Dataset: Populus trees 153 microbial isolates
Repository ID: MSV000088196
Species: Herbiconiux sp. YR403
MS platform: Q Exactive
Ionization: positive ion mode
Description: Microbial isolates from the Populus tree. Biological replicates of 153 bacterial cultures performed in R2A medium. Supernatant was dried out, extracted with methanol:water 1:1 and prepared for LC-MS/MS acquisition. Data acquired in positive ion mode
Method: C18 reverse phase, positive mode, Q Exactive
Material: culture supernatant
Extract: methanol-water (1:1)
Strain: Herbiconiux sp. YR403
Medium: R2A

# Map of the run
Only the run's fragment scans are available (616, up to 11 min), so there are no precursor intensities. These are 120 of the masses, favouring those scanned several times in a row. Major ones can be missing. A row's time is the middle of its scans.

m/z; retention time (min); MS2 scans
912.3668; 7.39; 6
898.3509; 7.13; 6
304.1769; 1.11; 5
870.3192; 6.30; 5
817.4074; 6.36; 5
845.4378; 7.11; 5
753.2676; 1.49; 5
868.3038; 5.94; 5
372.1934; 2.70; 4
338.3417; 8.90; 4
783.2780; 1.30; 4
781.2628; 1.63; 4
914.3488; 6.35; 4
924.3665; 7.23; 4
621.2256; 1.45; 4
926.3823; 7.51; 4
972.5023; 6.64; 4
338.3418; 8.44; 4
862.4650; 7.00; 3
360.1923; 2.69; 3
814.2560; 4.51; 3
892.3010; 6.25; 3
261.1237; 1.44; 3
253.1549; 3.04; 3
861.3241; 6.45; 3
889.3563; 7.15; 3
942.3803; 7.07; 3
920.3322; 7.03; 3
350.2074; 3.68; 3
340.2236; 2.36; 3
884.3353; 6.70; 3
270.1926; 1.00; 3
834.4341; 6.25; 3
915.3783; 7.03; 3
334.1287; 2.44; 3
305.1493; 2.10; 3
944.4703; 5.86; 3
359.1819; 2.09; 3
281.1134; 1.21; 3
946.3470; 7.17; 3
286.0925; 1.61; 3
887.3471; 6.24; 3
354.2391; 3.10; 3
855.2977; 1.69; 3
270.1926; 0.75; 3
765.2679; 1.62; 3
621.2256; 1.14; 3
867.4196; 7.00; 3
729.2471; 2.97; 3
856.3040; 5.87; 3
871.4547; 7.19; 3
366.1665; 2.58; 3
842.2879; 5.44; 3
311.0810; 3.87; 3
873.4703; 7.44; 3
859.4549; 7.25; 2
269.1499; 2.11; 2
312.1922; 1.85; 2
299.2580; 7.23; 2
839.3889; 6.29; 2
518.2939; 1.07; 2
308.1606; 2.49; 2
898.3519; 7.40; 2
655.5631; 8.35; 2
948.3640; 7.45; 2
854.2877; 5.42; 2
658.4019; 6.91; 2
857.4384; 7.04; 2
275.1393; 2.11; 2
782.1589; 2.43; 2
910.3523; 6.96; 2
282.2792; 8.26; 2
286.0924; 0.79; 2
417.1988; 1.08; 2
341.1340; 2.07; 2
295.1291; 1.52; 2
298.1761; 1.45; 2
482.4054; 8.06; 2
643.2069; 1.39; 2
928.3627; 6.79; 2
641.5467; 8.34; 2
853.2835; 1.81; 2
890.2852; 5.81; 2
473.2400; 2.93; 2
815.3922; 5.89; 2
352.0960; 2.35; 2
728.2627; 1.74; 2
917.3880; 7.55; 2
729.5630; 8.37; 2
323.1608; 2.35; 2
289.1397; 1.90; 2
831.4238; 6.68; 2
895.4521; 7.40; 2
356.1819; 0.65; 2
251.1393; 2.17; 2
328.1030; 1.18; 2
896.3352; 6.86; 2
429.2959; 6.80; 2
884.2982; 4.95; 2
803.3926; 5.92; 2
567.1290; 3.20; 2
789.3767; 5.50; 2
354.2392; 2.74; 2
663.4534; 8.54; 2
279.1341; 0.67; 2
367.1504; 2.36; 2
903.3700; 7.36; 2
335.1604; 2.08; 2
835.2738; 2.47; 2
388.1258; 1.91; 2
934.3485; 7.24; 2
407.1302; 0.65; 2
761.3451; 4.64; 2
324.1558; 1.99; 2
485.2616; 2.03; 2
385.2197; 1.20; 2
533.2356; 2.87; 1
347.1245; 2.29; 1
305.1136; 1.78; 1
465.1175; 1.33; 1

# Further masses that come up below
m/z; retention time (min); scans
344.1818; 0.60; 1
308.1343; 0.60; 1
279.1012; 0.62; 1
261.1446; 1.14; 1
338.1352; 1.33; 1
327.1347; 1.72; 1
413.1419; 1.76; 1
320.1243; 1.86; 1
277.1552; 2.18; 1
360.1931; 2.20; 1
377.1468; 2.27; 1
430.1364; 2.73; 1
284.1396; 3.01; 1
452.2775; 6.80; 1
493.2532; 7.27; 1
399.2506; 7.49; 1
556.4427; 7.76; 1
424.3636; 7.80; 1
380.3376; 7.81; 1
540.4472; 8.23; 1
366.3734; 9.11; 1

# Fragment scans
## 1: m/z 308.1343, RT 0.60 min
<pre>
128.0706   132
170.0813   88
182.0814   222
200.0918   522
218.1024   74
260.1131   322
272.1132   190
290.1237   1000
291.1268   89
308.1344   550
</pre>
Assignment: Tentatively CC(=O)CNC1C(O)OC(CO)C(O)C1OC(C)C(=O)O or a related isomer (C12H21NO8, [M+H]+).
Candidates for C12H21NO8 [M+H]+, with the chance of each:
- CC(=O)CNC1C(O)OC(CO)C(O)C1OC(C)C(=O)O 42%
- something else 58%
Fragment ions:
- 128.0706 = C6H10NO2+
- 170.0813 = C8H12NO3+
- 182.0814 = C9H12NO3+
- 200.0918 = C9H14NO4+
- 218.1024 = C9H16NO5+ (C3H6O3 lost)
- 260.1131 = C11H18NO6+ (CH4O2 lost)
- 272.1132 = C12H18NO6+ (2 H2O lost)
- 290.1237 = C12H20NO7+ (H2O lost)
- 308.1344 = C12H22NO8+ (precursor)

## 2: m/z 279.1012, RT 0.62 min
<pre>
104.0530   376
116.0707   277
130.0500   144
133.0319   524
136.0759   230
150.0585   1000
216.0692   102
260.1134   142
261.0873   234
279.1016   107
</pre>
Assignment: [M+H]+ of C10H18N2O5S; best candidate, uncertain: gamma-Glutamylmethionine, CSCCC(NC(=O)CCC(N)C(=O)O)C(=O)O. Likely class: Carboxylic acids and derivatives.
Candidates for C10H18N2O5S [M+H]+, with the chance of each:
- gamma-Glutamylmethionine, CSCCC(NC(=O)CCC(N)C(=O)O)C(=O)O 53%
- Glu-Met, CSCCC(NC(=O)C(N)CCC(=O)O)C(=O)O 3%
- something else 44%
Fragment ions:
- 104.0530 = C4H10NS+
- 116.0707 = C5H10NO2+
- 130.0500 = C5H8NO3+
- 133.0319 = C5H9O2S+
- 136.0759 = C8H10NO+
- 150.0585 = C5H12NO2S+
- 216.0692 = C9H14NO3S+ (CH5NO2 lost)
- 279.1016 = C10H19N2O5S+ (precursor)

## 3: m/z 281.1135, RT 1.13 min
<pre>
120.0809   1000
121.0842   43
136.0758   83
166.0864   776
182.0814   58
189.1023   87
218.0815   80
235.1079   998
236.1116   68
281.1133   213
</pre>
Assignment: Formula C13H16N2O5, ion [M+H]+. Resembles Asp-Phe (OC(=NC(Cc1ccccc1)C(=O)O)C(N)CC(=O)O) but not peak for peak; possibly an isomer.
Fragment ions:
- 120.0809 = C8H10N+
- 166.0864 = C9H12NO2+
- 235.1079 = C12H15N2O3+ (CH2O2 lost)
- 281.1133 = C13H17N2O5+ (precursor)

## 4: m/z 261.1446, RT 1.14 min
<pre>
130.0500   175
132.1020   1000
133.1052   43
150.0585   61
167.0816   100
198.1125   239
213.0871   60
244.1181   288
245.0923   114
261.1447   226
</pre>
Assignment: Likely gamma-Glutamylleucine, CC(C)CC(NC(=O)CCC(N)C(=O)O)C(=O)O or a close isomer (C11H20N2O5, [M+H]+). Likely class: Carboxylic acids and derivatives.
Candidates for C11H20N2O5 [M+H]+, with the chance of each:
- gamma-Glutamylleucine, CC(C)CC(NC(=O)CCC(N)C(=O)O)C(=O)O 28%
- gamma-Glu-Ile, CCC(C)C(NC(=O)CCC(N)C(=O)O)C(=O)O 9%
- something else 63%
Fragment ions:
- 130.0500 = C5H8NO3+
- 132.1020 = C6H14NO2+
- 167.0816 = C8H11N2O2+
- 198.1125 = C10H16NO3+ (CH5NO2 lost)
- 213.0871 = C9H13N2O4+
- 244.1181 = C11H18NO5+ (NH3 lost)
- 261.1447 = C11H21N2O5+ (precursor)

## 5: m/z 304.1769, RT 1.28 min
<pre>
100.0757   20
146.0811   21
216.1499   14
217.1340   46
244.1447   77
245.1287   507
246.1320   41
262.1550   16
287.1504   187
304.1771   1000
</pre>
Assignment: Tentatively N=C(N)NCCCC1NC(=O)C(Cc2ccccc2)NC1=O or a related isomer (C15H21N5O2, [M+H]+). Likely class: Carboxylic acids and derivatives.
Fragment ions:
- 217.1340 = C13H17N2O+ (C2H5N3O lost)
- 244.1447 = C14H18N3O+ (CH4N2O lost)
- 245.1287 = C14H17N2O2+ (CH5N3 lost)
- 287.1504 = C15H19N4O2+ (NH3 lost)
- 304.1771 = C15H22N5O2+ (precursor)

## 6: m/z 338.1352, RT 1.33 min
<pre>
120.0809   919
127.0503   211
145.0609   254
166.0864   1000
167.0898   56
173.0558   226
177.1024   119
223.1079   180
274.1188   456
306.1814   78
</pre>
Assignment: Tentatively Asp-Gly-Phe, NC(CC(=O)O)C(=O)NCC(=O)NC(Cc1ccccc1)C(=O)O or a related isomer (C15H19N3O6, [M+H]+).
Fragment ions:
- 120.0809 = C8H10N+
- 127.0503 = C5H7N2O2+
- 145.0609 = C5H9N2O3+
- 166.0864 = C9H12NO2+
- 173.0558 = C6H9N2O4+
- 177.1024 = C10H13N2O+
- 223.1079 = C11H15N2O3+
- 274.1188 = C14H16N3O3+ (CH2O2 + H2O lost)

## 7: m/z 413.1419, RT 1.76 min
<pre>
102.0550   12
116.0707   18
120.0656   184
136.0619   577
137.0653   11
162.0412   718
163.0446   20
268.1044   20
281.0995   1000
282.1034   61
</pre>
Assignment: Level 2: N6-Threonylcarbamoyladenosine | C15H20N6O8 | [M+H]+ | CC(O)C(NC(=O)Nc1ncnc2c1ncn2C1OC(CO)C(O)C1O)C(=O)O.
Fragment ions:
- 120.0656 = C4H10NO3+ from *NC(C(=O)O)C(C)O
- 136.0619 = C5H6N5+ protonated adenine
- 162.0412 = C6H4N5O+
- 268.1044 = C10H14N5O4+ from *Nc1ncnc2c1ncn2C1OC(CO)C(O)C1O
- 281.0995 = C10H13N6O4+ from *n1cnc2c(NC(=O)NC(C(=O)O)C(C)O)ncnc21

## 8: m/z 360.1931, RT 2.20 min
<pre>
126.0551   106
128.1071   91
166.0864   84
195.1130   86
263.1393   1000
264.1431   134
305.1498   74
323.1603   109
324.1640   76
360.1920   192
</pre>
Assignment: Tentatively Pro-Pro-Phe, O=C(O)C(Cc1ccccc1)NC(=O)C1CCCN1C(=O)C1CCCN1 or a related isomer (C19H25N3O4, [M+H]+). Likely class: Polypeptides.
Fragment ions:
- 126.0551 = C6H8NO2+
- 128.1071 = C7H14NO+
- 166.0864 = C9H12NO2+
- 195.1130 = C10H15N2O2+
- 263.1393 = C14H19N2O3+ (C5H7NO lost)
- 305.1498 = C16H21N2O4+ (C3H5N lost)
- 360.1920 = C19H26N3O4+ (precursor)

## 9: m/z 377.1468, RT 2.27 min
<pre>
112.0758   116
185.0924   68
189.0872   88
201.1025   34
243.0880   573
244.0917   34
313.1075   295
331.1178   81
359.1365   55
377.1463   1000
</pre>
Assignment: [M+H]+ of C17H20N4O6, probably Riboflavin, Cc1cc2nc3c(=O)[nH]c(=O)nc-3n(CC(O)C(O)C(O)CO)c2cc1C. A better scan would help confirm this.
Candidates for C17H20N4O6 [M+H]+, with the chance of each:
- Riboflavin, Cc1cc2nc3c(=O)[nH]c(=O)nc-3n(CC(O)C(O)C(O)CO)c2cc1C 73%
- something else 27%
Fragment ions:
- 112.0758 = C6H10NO+
- 185.0924 = C8H13N2O3+
- 189.0872 = C7H13N2O4+
- 201.1025 = C12H13N2O+
- 243.0880 = C12H11N4O2+ from *n1c2nc(=O)[nH]c(=O)c-2nc2cc(C)c(C)cc21
- 331.1178 = C16H17N3O5+•
- 359.1365 = C17H19N4O5+ (H2O lost)
- 377.1463 = C17H21N4O6+ (precursor)

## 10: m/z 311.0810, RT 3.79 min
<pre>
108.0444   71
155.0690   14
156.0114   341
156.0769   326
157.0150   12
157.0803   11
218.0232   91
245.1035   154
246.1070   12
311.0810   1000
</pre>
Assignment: Neutral formula C12H14N4O4S ([M+H]+); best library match Sulfadimethoxine, SMILES COc1cc(NS(=O)(=O)c2ccc(N)cc2)nc(OC)n1. Isomers are not excluded.
Fragment ions:
- 108.0444 = C6H6NO+
- 156.0114 = C6H6NO2S+ from *S(=O)(=O)c1ccc(N)cc1
- 156.0769 = C6H10N3O2+ from *Nc1cc(OC)nc(OC)n1
- 218.0232 = C6H8N3O4S+ from *S(=O)(=O)Nc1cc(OC)nc(OC)n1
- 245.1035 = C12H13N4O2+ (H2O2S lost)
- 311.0810 = C12H15N4O4S+ (precursor)

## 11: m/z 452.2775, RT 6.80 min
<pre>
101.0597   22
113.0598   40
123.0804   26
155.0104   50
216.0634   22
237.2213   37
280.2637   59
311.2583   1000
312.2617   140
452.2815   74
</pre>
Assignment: LPE 16:1, C21H42NO7P, [M+H]+; lysophosphatidylethanolamine by its class-specific fragments.
Fragment ions:
- 113.0598 = C6H9O2+
- 155.0104 = C3H8O5P+
- 280.2637 = C18H34NO+
- 311.2583 = C19H35O3+
- 452.2815 = C21H43NO7P+ (precursor)

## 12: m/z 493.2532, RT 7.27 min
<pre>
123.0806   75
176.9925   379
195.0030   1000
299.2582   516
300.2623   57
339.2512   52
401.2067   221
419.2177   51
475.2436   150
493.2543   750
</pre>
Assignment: Lipid LPG 15:0 (C21H43O9P, [M+Na]+); chains and positions are not fixed.
Fragment ions:
- 123.0806 = C8H11O+
- 176.9925 = C3H7NaO5P+
- 195.0030 = C3H9NaO6P+
- 299.2582 = C18H35O3+
- 339.2512 = C18H36NaO4+
- 401.2067 = C18H35NaO6P+ (C3H8O3 lost)
- 419.2177 = C18H37NaO7P+ (C3H6O2 lost)
- 475.2436 = C21H41NaO8P+ (H2O lost)
- 493.2543 = C21H43NaO9P+ (precursor)

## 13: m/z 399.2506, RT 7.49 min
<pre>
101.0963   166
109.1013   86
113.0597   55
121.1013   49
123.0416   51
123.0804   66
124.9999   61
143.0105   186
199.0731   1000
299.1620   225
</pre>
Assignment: Level 3: C18H39O7P | [M+H]+ | Tri(butoxyethyl)phosphate or isomer | CCCCOCCOP(=O)(OCCOCCCC)OCCOCCCC.
Fragment ions:
- 124.9999 = C2H6O4P+
- 143.0105 = C2H8O5P+
- 199.0731 = C6H16O5P+
- 299.1620 = C12H28O6P+

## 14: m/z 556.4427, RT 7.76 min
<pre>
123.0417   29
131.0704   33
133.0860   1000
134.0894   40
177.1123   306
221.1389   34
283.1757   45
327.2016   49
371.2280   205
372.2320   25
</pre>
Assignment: Tentatively Octaethylene glycol monododecyl ether, CCCCCCCCCCCCOCCOCCOCCOCCOCCOCCOCCOCCO or a related isomer (C28H58O9, [M+NH4]+).
Fragment ions:
- 133.0860 = C6H13O3+
- 177.1123 = C8H17O4+
- 283.1757 = C12H27O7+
- 327.2016 = C14H31O8+
- 371.2280 = C16H35O9+

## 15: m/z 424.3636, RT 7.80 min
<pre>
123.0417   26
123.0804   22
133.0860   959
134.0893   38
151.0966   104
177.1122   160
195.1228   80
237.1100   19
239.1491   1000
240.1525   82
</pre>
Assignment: Likely Laureth-5, CCCCCCCCCCCCOCCOCCOCCOCCOCCO or a close isomer (C22H46O6, [M+NH4]+). Likely class: Organooxygen compounds.
Candidates for C22H46O6 [M+NH4]+, with the chance of each:
- Laureth-5, CCCCCCCCCCCCOCCOCCOCCOCCOCCO 44%
- CCCCCCCCCCC(C)OCCOCCOCCOCCOCCO 17%
- CCCCCCCCCC(CC)OCCOCCOCCOCCOCCO 4%
- CCCCCCCC(CCCC)OCCOCCOCCOCCOCCO 3%
- something else 32%
Fragment ions:
- 151.0966 = C6H15O4+
- 195.1228 = C8H19O5+
- 239.1491 = C10H23O6+

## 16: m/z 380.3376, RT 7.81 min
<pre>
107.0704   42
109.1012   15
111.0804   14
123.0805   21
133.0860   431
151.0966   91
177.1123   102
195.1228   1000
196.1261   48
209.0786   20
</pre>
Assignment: Tentatively 3,6,9,12-Tetraoxatetracosan-1-ol, CCCCCCCCCCCCOCCOCCOCCOCCO or a related isomer (C20H42O5, [M+NH4]+). Likely class: Organooxygen compounds.
Fragment ions:
- 107.0704 = C4H11O3+
- 151.0966 = C6H15O4+
- 195.1228 = C8H19O5+

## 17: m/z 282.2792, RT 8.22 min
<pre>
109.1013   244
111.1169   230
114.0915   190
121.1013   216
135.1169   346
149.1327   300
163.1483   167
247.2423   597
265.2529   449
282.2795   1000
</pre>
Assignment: A weak lead: FA 18:1 amide, C18H35NO, [M+H]+.
Fragment ions:
- 109.1013 = C8H13+
- 111.1169 = C8H15+
- 114.0915 = C6H12NO+
- 121.1013 = C9H13+
- 135.1169 = C10H15+
- 149.1327 = C11H17+
- 247.2423 = C18H31+ (H2O + NH3 lost)
- 265.2529 = C18H33O+ (NH3 lost)
- 282.2795 = C18H36NO+ (precursor)

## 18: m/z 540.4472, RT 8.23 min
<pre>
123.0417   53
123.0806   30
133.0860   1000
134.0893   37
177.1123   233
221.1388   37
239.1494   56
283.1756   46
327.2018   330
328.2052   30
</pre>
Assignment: Tentatively CCCCCCCCCCCCCCOCCOCCOCCOCCOCCOCCOCCO or a related isomer (C28H58O8, [M+NH4]+).
Fragment ions:
- 239.1494 = C10H23O6+
- 283.1756 = C12H27O7+
- 327.2018 = C14H31O8+

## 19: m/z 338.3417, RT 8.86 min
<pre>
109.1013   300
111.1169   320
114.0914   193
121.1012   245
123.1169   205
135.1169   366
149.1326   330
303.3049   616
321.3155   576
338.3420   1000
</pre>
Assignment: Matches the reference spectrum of FA 22:1 amide: C22H43NO, ion [M+H]+. The chain is known only by its carbons and double bonds.
Fragment ions:
- 109.1013 = C8H13+
- 111.1169 = C8H15+
- 114.0914 = C6H12NO+
- 121.1012 = C9H13+
- 123.1169 = C9H15+
- 135.1169 = C10H15+
- 149.1326 = C11H17+
- 303.3049 = C22H39+ (H2O + NH3 lost)
- 321.3155 = C22H41O+ (NH3 lost)
- 338.3420 = C22H44NO+ (precursor)

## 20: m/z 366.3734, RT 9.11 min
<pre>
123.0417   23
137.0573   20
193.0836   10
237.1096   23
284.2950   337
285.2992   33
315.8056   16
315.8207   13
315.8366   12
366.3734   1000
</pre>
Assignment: Tentatively N-cyclohexyloctadecanamide, CCCCCCCCCCCCCCCCCC(=O)NC1CCCCC1 or a related isomer (C24H47NO, [M+H]+). A better scan would help confirm this.
Fragment ions:
- 284.2950 = C18H38NO+ (C6H10 lost)
- 366.3734 = C24H48NO+ (precursor)

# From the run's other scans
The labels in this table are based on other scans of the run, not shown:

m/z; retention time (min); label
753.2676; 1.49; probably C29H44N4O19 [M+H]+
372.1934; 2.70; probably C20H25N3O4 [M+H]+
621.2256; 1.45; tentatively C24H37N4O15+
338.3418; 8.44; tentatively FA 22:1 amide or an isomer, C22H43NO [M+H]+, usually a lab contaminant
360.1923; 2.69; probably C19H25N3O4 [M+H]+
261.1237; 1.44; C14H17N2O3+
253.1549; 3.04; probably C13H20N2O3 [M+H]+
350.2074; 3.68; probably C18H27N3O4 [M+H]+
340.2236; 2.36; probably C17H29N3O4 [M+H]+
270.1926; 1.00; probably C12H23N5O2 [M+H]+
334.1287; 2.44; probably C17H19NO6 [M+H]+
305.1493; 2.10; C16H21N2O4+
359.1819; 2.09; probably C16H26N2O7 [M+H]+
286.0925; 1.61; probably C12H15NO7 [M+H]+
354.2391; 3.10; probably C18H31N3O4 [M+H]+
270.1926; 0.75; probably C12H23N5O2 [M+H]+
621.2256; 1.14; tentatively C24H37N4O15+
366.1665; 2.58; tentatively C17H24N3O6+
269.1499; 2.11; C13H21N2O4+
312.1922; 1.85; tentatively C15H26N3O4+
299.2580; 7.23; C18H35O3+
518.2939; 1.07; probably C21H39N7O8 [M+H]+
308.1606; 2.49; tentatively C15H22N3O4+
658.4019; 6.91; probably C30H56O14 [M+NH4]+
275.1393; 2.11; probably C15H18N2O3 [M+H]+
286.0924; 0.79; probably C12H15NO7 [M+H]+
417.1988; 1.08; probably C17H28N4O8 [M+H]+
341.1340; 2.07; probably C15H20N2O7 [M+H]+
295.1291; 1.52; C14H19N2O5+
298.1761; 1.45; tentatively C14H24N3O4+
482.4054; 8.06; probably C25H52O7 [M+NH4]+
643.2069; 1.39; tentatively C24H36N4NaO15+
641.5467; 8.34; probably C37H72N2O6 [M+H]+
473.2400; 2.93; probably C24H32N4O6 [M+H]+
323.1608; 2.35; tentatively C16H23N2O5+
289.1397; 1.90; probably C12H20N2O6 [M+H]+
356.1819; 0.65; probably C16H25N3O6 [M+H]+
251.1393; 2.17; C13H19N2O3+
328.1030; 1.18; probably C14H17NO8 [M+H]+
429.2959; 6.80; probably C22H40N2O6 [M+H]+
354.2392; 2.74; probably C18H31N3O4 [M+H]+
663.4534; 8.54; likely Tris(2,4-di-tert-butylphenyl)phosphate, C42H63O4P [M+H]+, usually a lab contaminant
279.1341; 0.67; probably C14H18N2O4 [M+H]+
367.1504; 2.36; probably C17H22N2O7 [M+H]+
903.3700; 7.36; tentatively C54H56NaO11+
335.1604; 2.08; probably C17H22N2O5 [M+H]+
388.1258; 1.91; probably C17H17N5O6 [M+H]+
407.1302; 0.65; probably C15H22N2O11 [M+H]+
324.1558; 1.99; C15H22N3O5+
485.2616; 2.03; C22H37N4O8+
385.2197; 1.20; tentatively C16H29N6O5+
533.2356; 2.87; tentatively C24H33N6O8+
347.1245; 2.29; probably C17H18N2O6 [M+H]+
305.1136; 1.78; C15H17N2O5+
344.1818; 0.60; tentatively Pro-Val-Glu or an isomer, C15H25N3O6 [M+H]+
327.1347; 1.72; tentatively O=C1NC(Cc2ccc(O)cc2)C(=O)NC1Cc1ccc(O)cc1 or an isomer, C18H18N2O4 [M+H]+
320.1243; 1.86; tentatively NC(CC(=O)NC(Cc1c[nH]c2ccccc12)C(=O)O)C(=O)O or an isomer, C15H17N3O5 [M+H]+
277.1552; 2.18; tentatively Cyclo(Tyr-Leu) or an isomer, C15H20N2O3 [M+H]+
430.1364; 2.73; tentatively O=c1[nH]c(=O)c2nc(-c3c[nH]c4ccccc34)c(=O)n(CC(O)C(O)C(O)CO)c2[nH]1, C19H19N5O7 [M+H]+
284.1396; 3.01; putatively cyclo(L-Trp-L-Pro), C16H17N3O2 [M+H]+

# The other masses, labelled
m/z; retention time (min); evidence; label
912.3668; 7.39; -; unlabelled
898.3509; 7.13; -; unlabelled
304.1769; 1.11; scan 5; tentatively N=C(N)NCCCC1NC(=O)C(Cc2ccccc2)NC1=O or an isomer, C15H21N5O2 [M+H]+
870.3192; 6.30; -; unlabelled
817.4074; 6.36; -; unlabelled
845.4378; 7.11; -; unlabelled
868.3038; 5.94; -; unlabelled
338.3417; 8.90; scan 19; putatively FA 22:1 amide, C22H43NO [M+H]+, usually a lab contaminant
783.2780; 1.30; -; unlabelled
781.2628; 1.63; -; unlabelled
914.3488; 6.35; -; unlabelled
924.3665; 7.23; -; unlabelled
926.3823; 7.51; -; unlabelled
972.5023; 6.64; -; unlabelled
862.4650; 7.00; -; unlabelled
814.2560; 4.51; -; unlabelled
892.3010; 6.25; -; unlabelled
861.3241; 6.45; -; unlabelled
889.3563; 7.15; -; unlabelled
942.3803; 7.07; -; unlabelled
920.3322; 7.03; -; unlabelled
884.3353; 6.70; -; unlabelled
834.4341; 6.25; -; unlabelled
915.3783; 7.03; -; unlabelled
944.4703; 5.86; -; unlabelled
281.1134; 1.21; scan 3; tentatively Asp-Phe or an isomer, C13H16N2O5 [M+H]+
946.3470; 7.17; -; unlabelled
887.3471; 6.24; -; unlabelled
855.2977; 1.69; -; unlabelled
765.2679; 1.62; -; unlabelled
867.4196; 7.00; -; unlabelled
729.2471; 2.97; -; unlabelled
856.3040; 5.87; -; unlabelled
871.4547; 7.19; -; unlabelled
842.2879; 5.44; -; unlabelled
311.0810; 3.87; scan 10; putatively Sulfadimethoxine, C12H14N4O4S [M+H]+, often an added standard
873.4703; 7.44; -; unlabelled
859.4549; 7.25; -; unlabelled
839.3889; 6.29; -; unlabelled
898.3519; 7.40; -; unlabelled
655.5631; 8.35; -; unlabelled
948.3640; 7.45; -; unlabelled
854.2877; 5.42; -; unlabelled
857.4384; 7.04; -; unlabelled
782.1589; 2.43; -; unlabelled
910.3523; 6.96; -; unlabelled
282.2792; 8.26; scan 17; tentatively FA 18:1 amide, C18H35NO [M+H]+, usually a lab contaminant
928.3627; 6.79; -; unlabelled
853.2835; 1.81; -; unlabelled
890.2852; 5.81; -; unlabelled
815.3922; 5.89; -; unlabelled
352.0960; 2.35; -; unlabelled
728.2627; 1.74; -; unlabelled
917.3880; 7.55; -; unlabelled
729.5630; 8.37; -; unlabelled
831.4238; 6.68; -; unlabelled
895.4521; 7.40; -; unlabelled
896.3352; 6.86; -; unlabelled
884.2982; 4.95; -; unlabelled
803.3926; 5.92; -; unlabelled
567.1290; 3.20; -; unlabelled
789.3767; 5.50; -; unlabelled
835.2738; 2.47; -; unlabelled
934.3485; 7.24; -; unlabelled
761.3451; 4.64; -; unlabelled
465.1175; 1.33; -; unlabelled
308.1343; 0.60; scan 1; tentatively CC(=O)CNC1C(O)OC(CO)C(O)C1OC(C)C(=O)O or an isomer, C12H21NO8 [M+H]+
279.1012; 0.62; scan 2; tentatively gamma-Glutamylmethionine, C10H18N2O5S [M+H]+
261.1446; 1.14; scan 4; likely gamma-Glutamylleucine or an isomer, C11H20N2O5 [M+H]+
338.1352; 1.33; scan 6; tentatively Asp-Gly-Phe or an isomer, C15H19N3O6 [M+H]+
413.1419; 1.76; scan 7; putatively N6-Threonylcarbamoyladenosine, C15H20N6O8 [M+H]+
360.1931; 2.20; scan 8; tentatively Pro-Pro-Phe or an isomer, C19H25N3O4 [M+H]+
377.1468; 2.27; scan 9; likely Riboflavin, C17H20N4O6 [M+H]+
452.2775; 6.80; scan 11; LPE 16:1, C21H42NO7P [M+H]+
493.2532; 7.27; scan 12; LPG 15:0, C21H43O9P [M+Na]+
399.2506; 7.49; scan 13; tentatively Tri(butoxyethyl)phosphate or an isomer, C18H39O7P [M+H]+, usually a lab contaminant
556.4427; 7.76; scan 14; tentatively Octaethylene glycol monododecyl ether or an isomer, C28H58O9 [M+NH4]+, usually a lab contaminant
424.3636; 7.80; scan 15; likely Laureth-5 or an isomer, C22H46O6 [M+NH4]+, usually a lab contaminant
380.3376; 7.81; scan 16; tentatively 3,6,9,12-Tetraoxatetracosan-1-ol or an isomer, C20H42O5 [M+NH4]+, usually a lab contaminant
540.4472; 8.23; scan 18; tentatively CCCCCCCCCCCCCCOCCOCCOCCOCCOCCOCCOCCO or an isomer, C28H58O8 [M+NH4]+, usually a lab contaminant
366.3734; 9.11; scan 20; tentatively N-cyclohexyloctadecanamide or an isomer, C24H47NO [M+H]+, usually a lab contaminant

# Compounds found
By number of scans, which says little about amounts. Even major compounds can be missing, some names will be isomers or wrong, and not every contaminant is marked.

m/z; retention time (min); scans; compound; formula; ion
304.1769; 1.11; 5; tentatively N=C(N)NCCCC1NC(=O)C(Cc2ccccc2)NC1=O or an isomer; C15H21N5O2; [M+H]+
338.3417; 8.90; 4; putatively FA 22:1 amide, usually a lab contaminant; C22H43NO; [M+H]+
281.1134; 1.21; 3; tentatively Asp-Phe or an isomer; C13H16N2O5; [M+H]+
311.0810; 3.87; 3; putatively Sulfadimethoxine, often an added standard; C12H14N4O4S; [M+H]+
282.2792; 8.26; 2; tentatively FA 18:1 amide, usually a lab contaminant; C18H35NO; [M+H]+
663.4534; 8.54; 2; likely Tris(2,4-di-tert-butylphenyl)phosphate, usually a lab contaminant; C42H63O4P; [M+H]+
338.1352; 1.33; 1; tentatively Asp-Gly-Phe or an isomer; C15H19N3O6; [M+H]+
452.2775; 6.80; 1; LPE 16:1; C21H42NO7P; [M+H]+
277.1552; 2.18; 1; tentatively Cyclo(Tyr-Leu) or an isomer; C15H20N2O3; [M+H]+
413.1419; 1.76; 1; putatively N6-Threonylcarbamoyladenosine; C15H20N6O8; [M+H]+
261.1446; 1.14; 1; likely gamma-Glutamylleucine or an isomer; C11H20N2O5; [M+H]+
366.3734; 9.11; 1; tentatively N-cyclohexyloctadecanamide or an isomer, usually a lab contaminant; C24H47NO; [M+H]+
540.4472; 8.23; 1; tentatively CCCCCCCCCCCCCCOCCOCCOCCOCCOCCOCCOCCO or an isomer, usually a lab contaminant; C28H58O8; [M+NH4]+
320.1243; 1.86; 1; tentatively NC(CC(=O)NC(Cc1c[nH]c2ccccc12)C(=O)O)C(=O)O or an isomer; C15H17N3O5; [M+H]+
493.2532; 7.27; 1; LPG 15:0; C21H43O9P; [M+Na]+
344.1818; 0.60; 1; tentatively Pro-Val-Glu or an isomer; C15H25N3O6; [M+H]+
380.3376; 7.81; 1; tentatively 3,6,9,12-Tetraoxatetracosan-1-ol or an isomer, usually a lab contaminant; C20H42O5; [M+NH4]+
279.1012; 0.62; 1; tentatively gamma-Glutamylmethionine; C10H18N2O5S; [M+H]+
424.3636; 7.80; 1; likely Laureth-5 or an isomer, usually a lab contaminant; C22H46O6; [M+NH4]+
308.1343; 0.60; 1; tentatively CC(=O)CNC1C(O)OC(CO)C(O)C1OC(C)C(=O)O or an isomer; C12H21NO8; [M+H]+
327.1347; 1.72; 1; tentatively O=C1NC(Cc2ccc(O)cc2)C(=O)NC1Cc1ccc(O)cc1 or an isomer; C18H18N2O4; [M+H]+
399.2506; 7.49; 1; tentatively Tri(butoxyethyl)phosphate or an isomer, usually a lab contaminant; C18H39O7P; [M+H]+
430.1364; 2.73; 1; tentatively O=c1[nH]c(=O)c2nc(-c3c[nH]c4ccccc34)c(=O)n(CC(O)C(O)C(O)CO)c2[nH]1; C19H19N5O7; [M+H]+
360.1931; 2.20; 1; tentatively Pro-Pro-Phe or an isomer; C19H25N3O4; [M+H]+
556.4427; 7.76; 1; tentatively Octaethylene glycol monododecyl ether or an isomer, usually a lab contaminant; C28H58O9; [M+NH4]+
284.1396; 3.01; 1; putatively cyclo(L-Trp-L-Pro); C16H17N3O2; [M+H]+
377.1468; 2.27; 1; likely Riboflavin; C17H20N4O6; [M+H]+